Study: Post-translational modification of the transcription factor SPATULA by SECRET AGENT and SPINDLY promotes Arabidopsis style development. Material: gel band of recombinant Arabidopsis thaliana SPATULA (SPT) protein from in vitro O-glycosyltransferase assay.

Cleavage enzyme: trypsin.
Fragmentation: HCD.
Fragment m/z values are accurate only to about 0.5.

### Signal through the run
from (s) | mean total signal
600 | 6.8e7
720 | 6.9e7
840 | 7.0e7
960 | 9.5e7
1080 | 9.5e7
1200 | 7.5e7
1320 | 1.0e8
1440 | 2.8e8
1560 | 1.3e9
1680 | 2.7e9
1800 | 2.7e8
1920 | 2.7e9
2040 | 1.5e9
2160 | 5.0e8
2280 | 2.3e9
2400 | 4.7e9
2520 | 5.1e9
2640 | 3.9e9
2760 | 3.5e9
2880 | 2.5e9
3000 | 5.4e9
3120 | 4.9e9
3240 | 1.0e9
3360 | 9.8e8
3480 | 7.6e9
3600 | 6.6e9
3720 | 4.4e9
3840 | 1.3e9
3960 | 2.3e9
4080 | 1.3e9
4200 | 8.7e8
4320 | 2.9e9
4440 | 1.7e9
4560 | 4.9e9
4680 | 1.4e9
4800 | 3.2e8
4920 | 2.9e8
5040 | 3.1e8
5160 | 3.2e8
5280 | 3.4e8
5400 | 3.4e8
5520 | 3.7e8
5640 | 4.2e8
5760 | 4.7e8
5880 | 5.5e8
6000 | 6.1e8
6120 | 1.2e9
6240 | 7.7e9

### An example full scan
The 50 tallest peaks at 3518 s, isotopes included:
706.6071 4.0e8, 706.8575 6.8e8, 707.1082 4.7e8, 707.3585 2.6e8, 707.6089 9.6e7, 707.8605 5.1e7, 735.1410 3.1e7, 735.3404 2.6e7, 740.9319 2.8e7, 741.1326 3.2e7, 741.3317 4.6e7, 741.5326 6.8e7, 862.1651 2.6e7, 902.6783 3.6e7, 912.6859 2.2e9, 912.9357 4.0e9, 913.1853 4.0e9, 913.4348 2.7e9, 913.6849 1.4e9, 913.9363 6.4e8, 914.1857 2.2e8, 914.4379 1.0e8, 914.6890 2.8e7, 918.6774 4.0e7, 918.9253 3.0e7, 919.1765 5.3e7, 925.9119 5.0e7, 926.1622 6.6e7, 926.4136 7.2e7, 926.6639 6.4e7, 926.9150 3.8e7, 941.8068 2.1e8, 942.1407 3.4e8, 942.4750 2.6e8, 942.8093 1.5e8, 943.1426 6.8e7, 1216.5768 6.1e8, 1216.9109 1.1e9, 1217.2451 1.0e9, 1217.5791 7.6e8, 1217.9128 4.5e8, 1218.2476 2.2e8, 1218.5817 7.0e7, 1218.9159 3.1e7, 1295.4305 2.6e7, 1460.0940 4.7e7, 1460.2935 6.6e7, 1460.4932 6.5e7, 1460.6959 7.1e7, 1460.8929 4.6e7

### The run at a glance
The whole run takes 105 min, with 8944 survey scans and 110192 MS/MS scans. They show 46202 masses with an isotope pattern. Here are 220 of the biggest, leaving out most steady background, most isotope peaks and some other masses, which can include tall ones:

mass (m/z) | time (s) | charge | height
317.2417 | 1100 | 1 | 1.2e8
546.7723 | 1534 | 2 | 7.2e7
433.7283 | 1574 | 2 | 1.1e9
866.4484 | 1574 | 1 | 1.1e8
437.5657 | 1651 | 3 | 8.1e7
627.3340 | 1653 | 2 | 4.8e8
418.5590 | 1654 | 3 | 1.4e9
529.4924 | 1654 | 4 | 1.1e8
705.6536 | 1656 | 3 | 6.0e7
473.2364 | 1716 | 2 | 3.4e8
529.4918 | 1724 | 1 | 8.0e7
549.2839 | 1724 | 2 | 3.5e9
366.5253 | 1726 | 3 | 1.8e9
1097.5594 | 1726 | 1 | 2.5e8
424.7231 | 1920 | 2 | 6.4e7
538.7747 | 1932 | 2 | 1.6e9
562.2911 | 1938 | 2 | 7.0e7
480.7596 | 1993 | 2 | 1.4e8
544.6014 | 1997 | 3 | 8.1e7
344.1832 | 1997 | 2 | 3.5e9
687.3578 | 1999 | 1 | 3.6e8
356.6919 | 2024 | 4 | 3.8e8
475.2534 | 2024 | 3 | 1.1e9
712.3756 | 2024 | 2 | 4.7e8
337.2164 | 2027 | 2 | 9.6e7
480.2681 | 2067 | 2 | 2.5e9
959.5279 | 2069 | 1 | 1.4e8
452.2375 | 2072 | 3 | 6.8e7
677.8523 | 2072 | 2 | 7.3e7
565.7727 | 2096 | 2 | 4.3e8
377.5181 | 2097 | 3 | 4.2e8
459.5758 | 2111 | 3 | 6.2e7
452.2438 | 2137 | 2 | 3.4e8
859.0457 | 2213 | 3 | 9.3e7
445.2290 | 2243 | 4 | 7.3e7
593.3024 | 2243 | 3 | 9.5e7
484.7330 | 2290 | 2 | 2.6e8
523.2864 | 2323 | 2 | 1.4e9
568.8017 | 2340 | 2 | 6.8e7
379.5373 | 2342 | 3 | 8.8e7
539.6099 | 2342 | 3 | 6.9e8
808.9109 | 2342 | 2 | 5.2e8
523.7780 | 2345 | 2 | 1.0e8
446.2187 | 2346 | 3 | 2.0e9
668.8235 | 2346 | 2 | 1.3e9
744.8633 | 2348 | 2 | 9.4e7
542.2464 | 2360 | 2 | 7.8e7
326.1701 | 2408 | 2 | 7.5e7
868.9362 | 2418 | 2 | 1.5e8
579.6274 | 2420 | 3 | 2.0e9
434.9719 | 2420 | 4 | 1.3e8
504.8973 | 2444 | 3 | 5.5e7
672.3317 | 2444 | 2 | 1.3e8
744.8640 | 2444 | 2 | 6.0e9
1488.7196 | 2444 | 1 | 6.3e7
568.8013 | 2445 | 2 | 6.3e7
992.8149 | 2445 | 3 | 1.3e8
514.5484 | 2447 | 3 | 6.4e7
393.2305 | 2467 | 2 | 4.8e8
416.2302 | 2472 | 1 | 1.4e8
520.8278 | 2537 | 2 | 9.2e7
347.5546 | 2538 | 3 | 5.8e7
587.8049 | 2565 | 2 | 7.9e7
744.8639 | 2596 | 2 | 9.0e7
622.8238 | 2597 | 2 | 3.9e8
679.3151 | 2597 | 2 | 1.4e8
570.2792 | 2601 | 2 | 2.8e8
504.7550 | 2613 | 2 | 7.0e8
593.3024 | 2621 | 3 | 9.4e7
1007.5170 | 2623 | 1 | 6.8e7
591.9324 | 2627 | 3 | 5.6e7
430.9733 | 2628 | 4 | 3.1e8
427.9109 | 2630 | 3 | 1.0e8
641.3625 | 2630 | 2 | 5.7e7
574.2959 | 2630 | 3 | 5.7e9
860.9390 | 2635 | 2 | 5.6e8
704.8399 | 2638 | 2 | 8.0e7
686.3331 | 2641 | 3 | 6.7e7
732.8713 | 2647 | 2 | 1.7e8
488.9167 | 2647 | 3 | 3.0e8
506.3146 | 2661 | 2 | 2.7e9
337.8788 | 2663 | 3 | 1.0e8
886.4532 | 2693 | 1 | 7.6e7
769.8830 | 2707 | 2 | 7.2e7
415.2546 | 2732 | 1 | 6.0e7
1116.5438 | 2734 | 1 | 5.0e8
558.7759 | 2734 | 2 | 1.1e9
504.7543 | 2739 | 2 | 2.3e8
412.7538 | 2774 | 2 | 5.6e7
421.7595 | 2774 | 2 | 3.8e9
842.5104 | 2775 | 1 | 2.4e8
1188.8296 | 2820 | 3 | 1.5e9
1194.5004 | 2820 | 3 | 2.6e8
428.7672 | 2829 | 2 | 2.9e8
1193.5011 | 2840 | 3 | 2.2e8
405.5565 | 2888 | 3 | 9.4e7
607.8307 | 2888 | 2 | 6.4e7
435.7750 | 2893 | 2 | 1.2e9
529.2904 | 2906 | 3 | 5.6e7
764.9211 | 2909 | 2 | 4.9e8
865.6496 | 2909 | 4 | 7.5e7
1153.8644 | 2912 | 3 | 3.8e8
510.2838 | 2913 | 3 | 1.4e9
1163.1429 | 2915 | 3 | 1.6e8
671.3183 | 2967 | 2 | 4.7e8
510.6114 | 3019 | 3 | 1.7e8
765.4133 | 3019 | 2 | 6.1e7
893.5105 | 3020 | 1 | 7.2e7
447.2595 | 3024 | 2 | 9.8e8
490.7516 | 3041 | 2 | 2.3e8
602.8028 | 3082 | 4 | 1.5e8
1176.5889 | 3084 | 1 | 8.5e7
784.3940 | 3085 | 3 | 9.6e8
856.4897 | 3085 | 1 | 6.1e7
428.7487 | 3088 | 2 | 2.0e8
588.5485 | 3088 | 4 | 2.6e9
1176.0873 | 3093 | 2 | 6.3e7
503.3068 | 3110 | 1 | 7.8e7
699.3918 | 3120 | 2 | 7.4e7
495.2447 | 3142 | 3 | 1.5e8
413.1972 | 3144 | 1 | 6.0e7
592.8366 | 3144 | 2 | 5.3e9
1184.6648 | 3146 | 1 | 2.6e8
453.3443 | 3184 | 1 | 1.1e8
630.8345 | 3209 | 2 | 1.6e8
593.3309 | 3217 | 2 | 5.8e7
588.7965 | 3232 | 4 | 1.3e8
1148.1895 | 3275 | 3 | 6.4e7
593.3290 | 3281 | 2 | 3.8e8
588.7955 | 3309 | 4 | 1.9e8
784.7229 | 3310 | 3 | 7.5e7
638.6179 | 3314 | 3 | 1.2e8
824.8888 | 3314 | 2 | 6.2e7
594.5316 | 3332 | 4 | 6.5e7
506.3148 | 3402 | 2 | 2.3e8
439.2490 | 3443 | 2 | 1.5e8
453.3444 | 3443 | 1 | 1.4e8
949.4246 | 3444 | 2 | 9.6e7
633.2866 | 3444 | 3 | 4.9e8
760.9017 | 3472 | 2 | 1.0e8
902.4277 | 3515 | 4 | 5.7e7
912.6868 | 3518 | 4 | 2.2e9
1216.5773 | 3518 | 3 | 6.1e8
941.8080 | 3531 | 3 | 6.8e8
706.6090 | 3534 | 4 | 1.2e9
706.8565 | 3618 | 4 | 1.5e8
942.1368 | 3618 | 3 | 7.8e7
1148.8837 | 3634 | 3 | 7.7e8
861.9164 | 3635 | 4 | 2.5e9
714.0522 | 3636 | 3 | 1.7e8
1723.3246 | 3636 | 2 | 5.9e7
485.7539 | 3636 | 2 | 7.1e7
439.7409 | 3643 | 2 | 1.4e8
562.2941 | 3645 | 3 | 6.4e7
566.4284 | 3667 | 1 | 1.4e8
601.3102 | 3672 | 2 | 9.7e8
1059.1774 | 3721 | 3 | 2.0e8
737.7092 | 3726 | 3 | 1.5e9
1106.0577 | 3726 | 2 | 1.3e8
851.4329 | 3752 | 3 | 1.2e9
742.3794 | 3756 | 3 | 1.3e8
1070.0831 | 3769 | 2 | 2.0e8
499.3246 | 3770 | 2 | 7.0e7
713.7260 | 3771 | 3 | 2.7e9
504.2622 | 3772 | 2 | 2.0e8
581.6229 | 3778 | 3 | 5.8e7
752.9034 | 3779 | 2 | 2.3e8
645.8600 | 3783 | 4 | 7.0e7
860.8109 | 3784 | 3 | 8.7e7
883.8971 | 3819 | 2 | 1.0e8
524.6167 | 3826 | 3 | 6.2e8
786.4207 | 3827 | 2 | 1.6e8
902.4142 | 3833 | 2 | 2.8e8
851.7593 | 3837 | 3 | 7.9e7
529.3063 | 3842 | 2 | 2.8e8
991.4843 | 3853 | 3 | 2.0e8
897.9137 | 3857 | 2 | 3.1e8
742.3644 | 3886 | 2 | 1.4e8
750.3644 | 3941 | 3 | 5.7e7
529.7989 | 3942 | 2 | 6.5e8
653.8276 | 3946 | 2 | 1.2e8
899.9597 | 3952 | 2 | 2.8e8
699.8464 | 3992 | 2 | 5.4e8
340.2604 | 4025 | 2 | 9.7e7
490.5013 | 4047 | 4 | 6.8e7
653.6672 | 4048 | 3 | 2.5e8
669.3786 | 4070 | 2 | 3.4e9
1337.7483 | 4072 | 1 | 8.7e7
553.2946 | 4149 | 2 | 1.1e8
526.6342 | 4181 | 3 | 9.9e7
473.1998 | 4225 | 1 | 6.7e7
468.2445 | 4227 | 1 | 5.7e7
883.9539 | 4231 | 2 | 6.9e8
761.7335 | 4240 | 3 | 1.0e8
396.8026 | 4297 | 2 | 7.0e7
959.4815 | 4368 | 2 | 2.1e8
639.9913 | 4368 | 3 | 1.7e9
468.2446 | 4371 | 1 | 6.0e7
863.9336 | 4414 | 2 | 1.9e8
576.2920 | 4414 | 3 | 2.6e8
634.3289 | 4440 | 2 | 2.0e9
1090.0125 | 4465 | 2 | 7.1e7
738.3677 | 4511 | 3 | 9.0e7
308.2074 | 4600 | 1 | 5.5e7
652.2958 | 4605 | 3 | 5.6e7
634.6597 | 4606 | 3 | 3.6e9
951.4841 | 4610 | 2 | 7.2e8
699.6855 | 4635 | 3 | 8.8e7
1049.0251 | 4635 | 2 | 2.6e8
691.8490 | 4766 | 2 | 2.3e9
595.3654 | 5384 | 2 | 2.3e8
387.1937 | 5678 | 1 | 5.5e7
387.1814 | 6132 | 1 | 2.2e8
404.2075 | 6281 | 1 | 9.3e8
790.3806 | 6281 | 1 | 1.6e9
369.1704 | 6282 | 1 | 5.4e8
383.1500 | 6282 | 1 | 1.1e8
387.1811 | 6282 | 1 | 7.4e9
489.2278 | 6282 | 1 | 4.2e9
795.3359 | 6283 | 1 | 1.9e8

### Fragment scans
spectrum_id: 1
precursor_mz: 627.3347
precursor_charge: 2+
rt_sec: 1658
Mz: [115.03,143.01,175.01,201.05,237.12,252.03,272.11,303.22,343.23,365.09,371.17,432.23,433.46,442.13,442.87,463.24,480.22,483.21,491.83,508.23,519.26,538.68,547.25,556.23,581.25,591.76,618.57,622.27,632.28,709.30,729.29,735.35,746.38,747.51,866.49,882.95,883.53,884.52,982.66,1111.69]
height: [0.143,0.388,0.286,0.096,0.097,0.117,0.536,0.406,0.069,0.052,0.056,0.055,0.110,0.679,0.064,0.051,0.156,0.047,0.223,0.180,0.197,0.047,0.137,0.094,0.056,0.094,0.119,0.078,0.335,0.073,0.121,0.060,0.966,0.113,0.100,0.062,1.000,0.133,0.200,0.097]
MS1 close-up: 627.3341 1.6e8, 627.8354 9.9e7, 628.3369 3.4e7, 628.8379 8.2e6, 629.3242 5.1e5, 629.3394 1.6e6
Call: AAEVHNLSEKR (very high)
Source protein: Transcription factor SPATULA (SPT, Q9FUA4)
Fragment matches: 883.53 -> y7+; 746.38 -> y6+; 442.13 -> y7++; 272.11 -> b3+; 303.22 -> y2+; 143.01 -> b2+; 632.28 -> y5+; 175.01 -> y1+; 491.83 -> y8++; 982.66 -> y8+; 519.26 -> y4+; 508.23 -> b5+; 480.22 -> a5+; 115.03 -> a2+; 547.25 -> y9-H2O++; 884.52 -> y7+ iso1; 729.29 -> y6-NH3+; 618.57 -> precursor-H2O++; 747.51 -> y6+ iso1; 433.46 -> y7-H2O++; 866.49 -> y7-NH3+; 1111.69 -> y9+; 591.76 -> y10++; 556.23 -> y9++; 622.27 -> b6+; 343.23 -> a4+; 735.35 -> b7+; 371.17 -> b4+; 432.23 -> y3+

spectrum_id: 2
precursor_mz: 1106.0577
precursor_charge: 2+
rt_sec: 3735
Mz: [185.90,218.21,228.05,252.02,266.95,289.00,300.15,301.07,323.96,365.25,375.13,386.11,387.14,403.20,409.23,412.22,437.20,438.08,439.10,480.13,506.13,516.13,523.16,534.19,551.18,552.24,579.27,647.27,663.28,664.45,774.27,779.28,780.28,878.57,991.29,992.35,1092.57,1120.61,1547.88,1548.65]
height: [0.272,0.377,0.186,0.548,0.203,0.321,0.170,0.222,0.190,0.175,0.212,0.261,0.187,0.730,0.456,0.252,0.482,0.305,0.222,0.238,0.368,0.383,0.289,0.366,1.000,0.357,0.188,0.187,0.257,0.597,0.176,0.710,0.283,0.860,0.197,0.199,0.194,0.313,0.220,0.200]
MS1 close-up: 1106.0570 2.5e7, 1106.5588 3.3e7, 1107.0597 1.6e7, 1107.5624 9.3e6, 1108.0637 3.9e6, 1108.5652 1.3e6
Call: LGEHNIDVLEGNEQFINAAK (very high)
Source protein: Trypsin (P00761, Sus scrofa), a common contaminant
Fragment matches: 551.18 -> b5+; 878.57 -> b8+; 403.20 -> y4+; 779.28 -> b7+; 664.45 -> b6+; 437.20 -> b4+; 409.23 -> a4+; 516.13 -> y5+; 218.21 -> y2+; 534.19 -> b5-NH3+; 552.24 -> b5+ iso1; 289.00 -> y3+; 1120.61 -> b10+; 523.16 -> a5+; 780.28 -> b7+ iso1; 386.11 -> y4-NH3+; 663.28 -> y6+; 1547.88 -> y14+; 991.29 -> b9+; 1092.57 -> a10+; 647.27 -> b6-NH3+; 774.27 -> y14++ or y7-NH3+; 300.15 -> b3+

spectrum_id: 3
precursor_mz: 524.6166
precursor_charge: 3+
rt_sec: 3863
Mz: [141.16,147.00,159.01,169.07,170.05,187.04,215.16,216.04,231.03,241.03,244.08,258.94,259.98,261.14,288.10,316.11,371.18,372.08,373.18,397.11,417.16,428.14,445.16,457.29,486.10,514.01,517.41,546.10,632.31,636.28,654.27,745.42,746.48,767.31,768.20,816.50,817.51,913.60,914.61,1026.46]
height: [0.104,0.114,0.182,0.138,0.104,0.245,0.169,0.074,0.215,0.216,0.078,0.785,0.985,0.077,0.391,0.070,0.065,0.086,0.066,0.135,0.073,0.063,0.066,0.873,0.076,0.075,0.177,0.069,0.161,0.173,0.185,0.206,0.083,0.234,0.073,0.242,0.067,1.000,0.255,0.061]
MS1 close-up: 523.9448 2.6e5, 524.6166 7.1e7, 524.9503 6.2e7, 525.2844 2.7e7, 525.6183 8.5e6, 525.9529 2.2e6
Call: TWEEIPALDKELK (very high)
Source protein: Maltose/maltodextrin-binding periplasmic protein (malE, P0AEX9, Escherichia coli)
Fragment matches: 913.60 -> y8+; 259.98 -> y2+ or a2+; 457.29 -> y8++; 288.10 -> b2+; 914.61 -> y8+ iso1; 816.50 -> y7+; 745.42 -> y6+; 159.01 -> imm. W; 517.41 -> y4+; 632.31 -> y5+; 147.00 -> y1+; 372.08 -> y3-NH3+; 746.48 -> y6+ iso1; 514.01 -> y9++; 417.16 -> b3+; 546.10 -> b4+; 817.51 -> y7+ iso1; 371.18 -> y3-H2O+; 1026.46 -> y9+

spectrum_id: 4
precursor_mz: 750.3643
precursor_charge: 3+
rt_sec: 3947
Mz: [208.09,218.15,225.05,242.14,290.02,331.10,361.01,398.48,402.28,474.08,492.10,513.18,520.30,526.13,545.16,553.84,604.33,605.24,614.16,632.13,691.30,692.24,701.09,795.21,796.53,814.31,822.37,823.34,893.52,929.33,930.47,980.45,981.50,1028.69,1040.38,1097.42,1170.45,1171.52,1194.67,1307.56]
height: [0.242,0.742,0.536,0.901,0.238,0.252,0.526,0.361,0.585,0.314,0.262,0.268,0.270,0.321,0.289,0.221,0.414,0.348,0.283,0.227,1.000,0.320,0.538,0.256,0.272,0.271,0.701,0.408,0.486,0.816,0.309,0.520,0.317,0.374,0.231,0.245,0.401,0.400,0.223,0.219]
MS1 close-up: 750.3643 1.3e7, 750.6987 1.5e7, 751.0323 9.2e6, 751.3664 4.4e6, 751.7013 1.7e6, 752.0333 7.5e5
Call: IQSEAEHFLDVSAMSSDAIAK (very high)
Source protein: Probable UDP-N-acetylglucosamine--peptide N-acetylglucosaminyltransferase SEC (SEC, Q9M8Y0)
Fragment matches: 691.30 -> y7+; 242.14 -> b2+; 218.15 -> y2+; 822.37 -> y8+; 402.28 -> y4+; 980.45 -> y10+; 893.52 -> y9+; 604.33 -> y6+; 1170.45 -> b10+; 398.48 -> b7++; 692.24 -> y7+ iso1; 981.50 -> y10+ iso1; 796.53 -> y15++; 814.31 -> b15-H2O++; 795.21 -> b7+; 331.10 -> y3+; 1194.67 -> y12+; 1307.56 -> y13+

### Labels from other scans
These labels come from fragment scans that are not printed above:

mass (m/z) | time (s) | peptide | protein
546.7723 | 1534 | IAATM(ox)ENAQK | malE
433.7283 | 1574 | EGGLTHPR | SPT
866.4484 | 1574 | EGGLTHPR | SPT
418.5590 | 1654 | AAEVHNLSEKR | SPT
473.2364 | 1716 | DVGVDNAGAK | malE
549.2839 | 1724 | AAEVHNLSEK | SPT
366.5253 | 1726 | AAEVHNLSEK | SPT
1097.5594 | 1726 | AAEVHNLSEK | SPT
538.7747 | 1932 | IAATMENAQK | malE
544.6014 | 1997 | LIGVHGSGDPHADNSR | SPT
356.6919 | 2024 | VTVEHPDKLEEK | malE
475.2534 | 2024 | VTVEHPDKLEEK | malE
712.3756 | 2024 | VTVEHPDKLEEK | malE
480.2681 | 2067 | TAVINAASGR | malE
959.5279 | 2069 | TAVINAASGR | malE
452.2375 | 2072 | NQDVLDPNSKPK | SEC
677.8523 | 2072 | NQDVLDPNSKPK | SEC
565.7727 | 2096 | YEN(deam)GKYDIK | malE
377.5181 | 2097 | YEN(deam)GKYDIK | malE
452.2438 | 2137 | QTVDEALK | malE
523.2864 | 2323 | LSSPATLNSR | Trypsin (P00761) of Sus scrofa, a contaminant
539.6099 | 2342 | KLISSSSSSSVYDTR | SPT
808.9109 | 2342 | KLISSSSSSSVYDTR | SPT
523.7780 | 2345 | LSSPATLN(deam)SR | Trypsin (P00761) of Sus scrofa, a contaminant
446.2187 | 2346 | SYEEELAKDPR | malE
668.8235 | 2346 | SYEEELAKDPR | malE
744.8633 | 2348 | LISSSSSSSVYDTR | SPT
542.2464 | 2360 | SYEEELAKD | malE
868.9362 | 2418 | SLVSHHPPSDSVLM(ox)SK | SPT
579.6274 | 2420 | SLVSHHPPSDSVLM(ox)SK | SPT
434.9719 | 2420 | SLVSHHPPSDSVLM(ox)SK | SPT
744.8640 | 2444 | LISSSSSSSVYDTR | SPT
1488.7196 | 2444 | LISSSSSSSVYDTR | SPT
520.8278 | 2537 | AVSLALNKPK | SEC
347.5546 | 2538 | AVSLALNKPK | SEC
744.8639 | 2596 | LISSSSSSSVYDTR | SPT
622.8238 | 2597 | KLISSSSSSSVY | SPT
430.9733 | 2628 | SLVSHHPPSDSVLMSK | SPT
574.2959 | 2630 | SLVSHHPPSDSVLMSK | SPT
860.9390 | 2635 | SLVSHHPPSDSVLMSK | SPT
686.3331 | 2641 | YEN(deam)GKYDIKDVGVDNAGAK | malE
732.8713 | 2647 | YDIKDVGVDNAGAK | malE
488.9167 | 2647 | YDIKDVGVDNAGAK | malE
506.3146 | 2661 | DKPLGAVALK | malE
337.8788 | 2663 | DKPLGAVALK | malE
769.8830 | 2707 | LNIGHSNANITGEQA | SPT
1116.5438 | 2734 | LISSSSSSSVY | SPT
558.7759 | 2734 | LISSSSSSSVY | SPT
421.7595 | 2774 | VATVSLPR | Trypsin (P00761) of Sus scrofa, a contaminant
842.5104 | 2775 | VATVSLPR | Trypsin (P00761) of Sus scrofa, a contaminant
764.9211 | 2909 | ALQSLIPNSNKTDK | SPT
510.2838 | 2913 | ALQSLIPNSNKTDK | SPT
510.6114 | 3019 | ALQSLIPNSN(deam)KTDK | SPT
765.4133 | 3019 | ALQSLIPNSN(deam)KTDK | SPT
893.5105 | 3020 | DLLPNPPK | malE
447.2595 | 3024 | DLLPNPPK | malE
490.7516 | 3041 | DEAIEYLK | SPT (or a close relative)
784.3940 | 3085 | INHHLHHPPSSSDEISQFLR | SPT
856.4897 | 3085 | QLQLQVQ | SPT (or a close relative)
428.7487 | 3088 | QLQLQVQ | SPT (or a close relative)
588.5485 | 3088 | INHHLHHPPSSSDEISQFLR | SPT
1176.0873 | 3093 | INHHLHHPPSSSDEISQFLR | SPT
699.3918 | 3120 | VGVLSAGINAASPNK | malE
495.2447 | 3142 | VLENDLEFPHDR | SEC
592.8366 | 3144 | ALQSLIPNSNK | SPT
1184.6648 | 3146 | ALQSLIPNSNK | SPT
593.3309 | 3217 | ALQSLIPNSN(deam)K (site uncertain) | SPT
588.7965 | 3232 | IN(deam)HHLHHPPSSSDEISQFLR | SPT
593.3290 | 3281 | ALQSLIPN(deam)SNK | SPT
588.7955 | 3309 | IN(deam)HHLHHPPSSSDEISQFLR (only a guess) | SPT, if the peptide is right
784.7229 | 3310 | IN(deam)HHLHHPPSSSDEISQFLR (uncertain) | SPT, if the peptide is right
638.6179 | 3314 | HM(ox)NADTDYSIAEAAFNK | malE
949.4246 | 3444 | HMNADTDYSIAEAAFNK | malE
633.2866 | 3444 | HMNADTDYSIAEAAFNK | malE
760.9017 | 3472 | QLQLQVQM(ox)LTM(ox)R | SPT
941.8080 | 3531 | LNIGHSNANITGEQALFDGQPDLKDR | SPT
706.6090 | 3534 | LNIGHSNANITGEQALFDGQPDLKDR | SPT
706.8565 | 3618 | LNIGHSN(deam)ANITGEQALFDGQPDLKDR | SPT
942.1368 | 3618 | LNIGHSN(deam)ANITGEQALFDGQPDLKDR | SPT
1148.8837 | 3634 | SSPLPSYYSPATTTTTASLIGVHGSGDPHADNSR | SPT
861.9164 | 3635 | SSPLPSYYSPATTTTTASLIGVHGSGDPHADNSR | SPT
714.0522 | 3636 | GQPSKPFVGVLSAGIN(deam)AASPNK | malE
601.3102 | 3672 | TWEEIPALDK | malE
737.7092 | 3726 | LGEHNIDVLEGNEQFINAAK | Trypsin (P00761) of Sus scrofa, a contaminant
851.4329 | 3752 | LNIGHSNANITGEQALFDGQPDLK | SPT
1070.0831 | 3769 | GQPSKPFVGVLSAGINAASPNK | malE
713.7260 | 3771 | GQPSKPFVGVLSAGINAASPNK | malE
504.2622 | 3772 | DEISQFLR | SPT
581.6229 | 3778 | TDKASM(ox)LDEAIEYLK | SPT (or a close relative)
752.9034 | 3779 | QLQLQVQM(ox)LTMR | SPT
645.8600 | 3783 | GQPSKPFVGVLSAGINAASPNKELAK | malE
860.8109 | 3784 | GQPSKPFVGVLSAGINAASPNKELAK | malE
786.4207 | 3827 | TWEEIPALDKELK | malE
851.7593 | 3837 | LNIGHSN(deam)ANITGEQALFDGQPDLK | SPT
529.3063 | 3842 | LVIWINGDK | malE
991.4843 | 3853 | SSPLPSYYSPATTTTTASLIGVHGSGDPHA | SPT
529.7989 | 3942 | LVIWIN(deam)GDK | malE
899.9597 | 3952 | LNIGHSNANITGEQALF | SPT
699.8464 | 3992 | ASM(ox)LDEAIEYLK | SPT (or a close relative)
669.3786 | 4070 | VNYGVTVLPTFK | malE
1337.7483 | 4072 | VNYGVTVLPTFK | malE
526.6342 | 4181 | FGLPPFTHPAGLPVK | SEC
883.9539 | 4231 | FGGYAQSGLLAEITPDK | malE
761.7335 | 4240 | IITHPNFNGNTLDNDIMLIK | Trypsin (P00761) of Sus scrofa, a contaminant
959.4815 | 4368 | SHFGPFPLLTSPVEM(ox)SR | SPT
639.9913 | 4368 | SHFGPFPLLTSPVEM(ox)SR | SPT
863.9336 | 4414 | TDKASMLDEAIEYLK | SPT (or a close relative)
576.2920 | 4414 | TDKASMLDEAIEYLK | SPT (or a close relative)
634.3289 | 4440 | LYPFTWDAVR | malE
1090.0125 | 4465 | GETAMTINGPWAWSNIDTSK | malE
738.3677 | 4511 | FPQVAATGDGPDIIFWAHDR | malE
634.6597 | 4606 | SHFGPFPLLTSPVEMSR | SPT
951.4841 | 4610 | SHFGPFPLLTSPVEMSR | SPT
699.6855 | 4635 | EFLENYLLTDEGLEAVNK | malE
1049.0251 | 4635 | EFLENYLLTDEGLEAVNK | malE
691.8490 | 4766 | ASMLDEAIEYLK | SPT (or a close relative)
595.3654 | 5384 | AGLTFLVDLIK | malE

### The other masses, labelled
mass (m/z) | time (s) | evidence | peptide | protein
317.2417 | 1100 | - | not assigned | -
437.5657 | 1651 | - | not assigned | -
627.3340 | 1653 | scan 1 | AAEVHNLSEKR | SPT
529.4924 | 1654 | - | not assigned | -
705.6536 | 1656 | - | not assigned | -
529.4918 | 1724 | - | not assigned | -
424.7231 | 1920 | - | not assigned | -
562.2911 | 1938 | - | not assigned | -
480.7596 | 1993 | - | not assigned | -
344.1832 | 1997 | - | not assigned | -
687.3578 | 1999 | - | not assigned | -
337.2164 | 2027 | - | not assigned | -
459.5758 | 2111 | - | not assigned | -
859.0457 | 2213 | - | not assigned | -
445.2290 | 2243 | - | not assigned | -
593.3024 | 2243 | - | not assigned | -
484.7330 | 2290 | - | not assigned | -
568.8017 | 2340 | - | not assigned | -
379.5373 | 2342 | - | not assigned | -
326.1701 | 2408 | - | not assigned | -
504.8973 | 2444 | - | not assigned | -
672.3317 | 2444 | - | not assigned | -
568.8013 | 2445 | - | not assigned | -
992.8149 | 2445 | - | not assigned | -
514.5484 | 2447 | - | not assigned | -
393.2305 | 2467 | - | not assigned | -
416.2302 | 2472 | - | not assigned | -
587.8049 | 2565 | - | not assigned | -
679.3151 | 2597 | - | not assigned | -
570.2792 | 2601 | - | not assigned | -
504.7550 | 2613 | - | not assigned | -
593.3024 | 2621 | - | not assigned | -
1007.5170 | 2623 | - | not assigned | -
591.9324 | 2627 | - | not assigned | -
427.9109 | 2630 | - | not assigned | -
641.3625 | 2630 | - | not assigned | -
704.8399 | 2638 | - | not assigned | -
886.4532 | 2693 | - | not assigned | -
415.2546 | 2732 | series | likely an ethoxylated polymer, one of a series with steps of C2H4O | -
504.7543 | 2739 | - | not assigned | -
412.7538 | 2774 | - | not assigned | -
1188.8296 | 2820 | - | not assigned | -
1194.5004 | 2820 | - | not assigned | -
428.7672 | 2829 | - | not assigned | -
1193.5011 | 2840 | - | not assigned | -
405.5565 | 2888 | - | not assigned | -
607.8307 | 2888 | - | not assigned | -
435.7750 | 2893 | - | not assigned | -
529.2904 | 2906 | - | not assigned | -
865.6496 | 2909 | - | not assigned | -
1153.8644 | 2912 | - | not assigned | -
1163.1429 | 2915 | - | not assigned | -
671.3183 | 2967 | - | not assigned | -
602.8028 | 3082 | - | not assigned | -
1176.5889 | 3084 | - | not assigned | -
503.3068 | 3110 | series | likely an ethoxylated polymer, one of a series with steps of C2H4O | -
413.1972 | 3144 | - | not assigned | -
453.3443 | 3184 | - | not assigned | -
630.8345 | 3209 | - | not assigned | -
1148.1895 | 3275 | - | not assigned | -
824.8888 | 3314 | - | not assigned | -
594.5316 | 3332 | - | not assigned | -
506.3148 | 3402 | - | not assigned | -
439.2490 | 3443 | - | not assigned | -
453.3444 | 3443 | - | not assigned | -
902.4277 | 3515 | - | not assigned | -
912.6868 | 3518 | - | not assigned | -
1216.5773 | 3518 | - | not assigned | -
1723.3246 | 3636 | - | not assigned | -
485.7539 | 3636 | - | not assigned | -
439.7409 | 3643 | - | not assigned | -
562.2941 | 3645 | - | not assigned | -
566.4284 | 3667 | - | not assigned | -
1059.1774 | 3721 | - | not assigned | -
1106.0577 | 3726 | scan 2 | LGEHNIDVLEGNEQFINAAK | Trypsin (P00761) of Sus scrofa, a contaminant
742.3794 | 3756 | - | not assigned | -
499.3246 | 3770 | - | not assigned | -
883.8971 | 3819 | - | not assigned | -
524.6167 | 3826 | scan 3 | TWEEIPALDKELK | malE
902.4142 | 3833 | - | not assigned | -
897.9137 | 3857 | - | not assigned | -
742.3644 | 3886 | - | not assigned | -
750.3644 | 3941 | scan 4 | IQSEAEHFLDVSAMSSDAIAK | SEC
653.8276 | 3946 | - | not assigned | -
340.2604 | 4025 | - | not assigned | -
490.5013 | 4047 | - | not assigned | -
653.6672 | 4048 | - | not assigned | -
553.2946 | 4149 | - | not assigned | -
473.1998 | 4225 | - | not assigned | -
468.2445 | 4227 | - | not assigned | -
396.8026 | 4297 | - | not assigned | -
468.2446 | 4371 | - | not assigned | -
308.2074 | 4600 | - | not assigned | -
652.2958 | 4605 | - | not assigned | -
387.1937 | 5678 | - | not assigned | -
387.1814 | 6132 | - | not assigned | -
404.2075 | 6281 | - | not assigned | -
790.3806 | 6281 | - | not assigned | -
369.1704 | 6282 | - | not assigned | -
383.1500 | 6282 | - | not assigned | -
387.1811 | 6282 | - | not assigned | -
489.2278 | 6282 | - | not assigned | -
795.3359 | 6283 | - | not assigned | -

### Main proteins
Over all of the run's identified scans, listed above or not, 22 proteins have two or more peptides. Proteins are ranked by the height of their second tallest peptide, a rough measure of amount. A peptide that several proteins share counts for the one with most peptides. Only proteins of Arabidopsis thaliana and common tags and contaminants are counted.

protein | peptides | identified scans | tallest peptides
Transcription factor SPATULA (SPT, Q9FUA4) | 168 | 3645 | 6.0e9 5.7e9 5.3e9
Maltose/maltodextrin-binding periplasmic protein (malE, P0AEX9, Escherichia coli) | 128 | 1697 | 3.4e9 2.7e9 2.7e9
Trypsin (P00761, Sus scrofa), a common contaminant | 21 | 375 | 3.8e9 1.5e9 1.4e9
Probable UDP-N-acetylglucosamine--peptide N-acetylglucosaminyltransferase SEC (SEC, Q9M8Y0) | 45 | 207 | 1.5e8 9.9e7 9.2e7
Keratin, type I cytoskeletal 10 (KRT10, P13645, Homo sapiens), a common contaminant | 22 | 50 | 3.6e7 2.8e7 1.7e7
Keratin, type II cytoskeletal 1 (KRT1, P04264, Homo sapiens), a common contaminant | 26 | 46 | 2.7e7 1.9e7 1.5e7
Probable UDP-N-acetylglucosamine--peptide N-acetylglucosaminyltransferase SPINDLY (SPY, Q96301) | 18 | 177 | 4.0e7 1.2e7 5.6e6
ATP synthase subunit alpha, mitochondrial (ATPA, P92549) | 3 | 11 | 7.0e6 6.9e6 2.0e6
Keratin, type I cytoskeletal 9 (KRT9, P35527, Homo sapiens), a common contaminant | 13 | 25 | 6.2e6 5.5e6 4.9e6
Transcription factor IND (IND, O81313) | 7 | 24 | 2.5e7 4.3e6 3.2e6
Keratin, type I cytoskeletal 14 (KRT14, P02533, Homo sapiens), a common contaminant | 19 | 25 | 5.7e6 3.7e6 3.1e6
Keratin, type II cytoskeletal 2 epidermal (KRT2, P35908, Homo sapiens), a common contaminant | 18 | 22 | 2.0e7 2.8e6 2.5e6
Keratin, type II cytoskeletal 5 (KRT5, P13647, Homo sapiens), a common contaminant | 9 | 12 | 2.0e6 1.4e6 1.3e6
Transcription factor UNE10 (UNE10, Q8GZ38) | 3 | 12 | 9.3e6 1.3e6 0
Keratin, type I cytoskeletal 16 (KRT16, P08779, Homo sapiens), a common contaminant | 9 | 11 | 1.5e6 1.1e6 8.4e5
Keratin, type II cytoskeletal 6A (KRT6A, P02538, Homo sapiens), a common contaminant | 7 | 8 | 6.7e5 4.0e5 3.1e5
ATP synthase subunit beta, chloroplastic (atpB, P19366) | 2 | 6 | 3.1e6 0
Keratin, type I cytoskeletal 17 (KRT17, Q04695, Homo sapiens), a common contaminant | 3 | 3 | 1.7e5 0 0
Protein translocase subunit SECA2, chloroplastic (SECA2, D8WUA4) | 2 | 2 | 7.0e5 0
Glyceraldehyde-3-phosphate dehydrogenase GAPCP1, chloroplastic (GAPCP1, Q9SAJ6) (or a close relative) | 2 | 2 | 4.9e5 0
Hornerin (HRNR, Q86YZ3, Homo sapiens), a common contaminant | 2 | 2 | 2.7e5 0
Translation initiation factor eIF2B subunit epsilon (At2g34970, O64760) | 2 | 2 | 1.9e6 0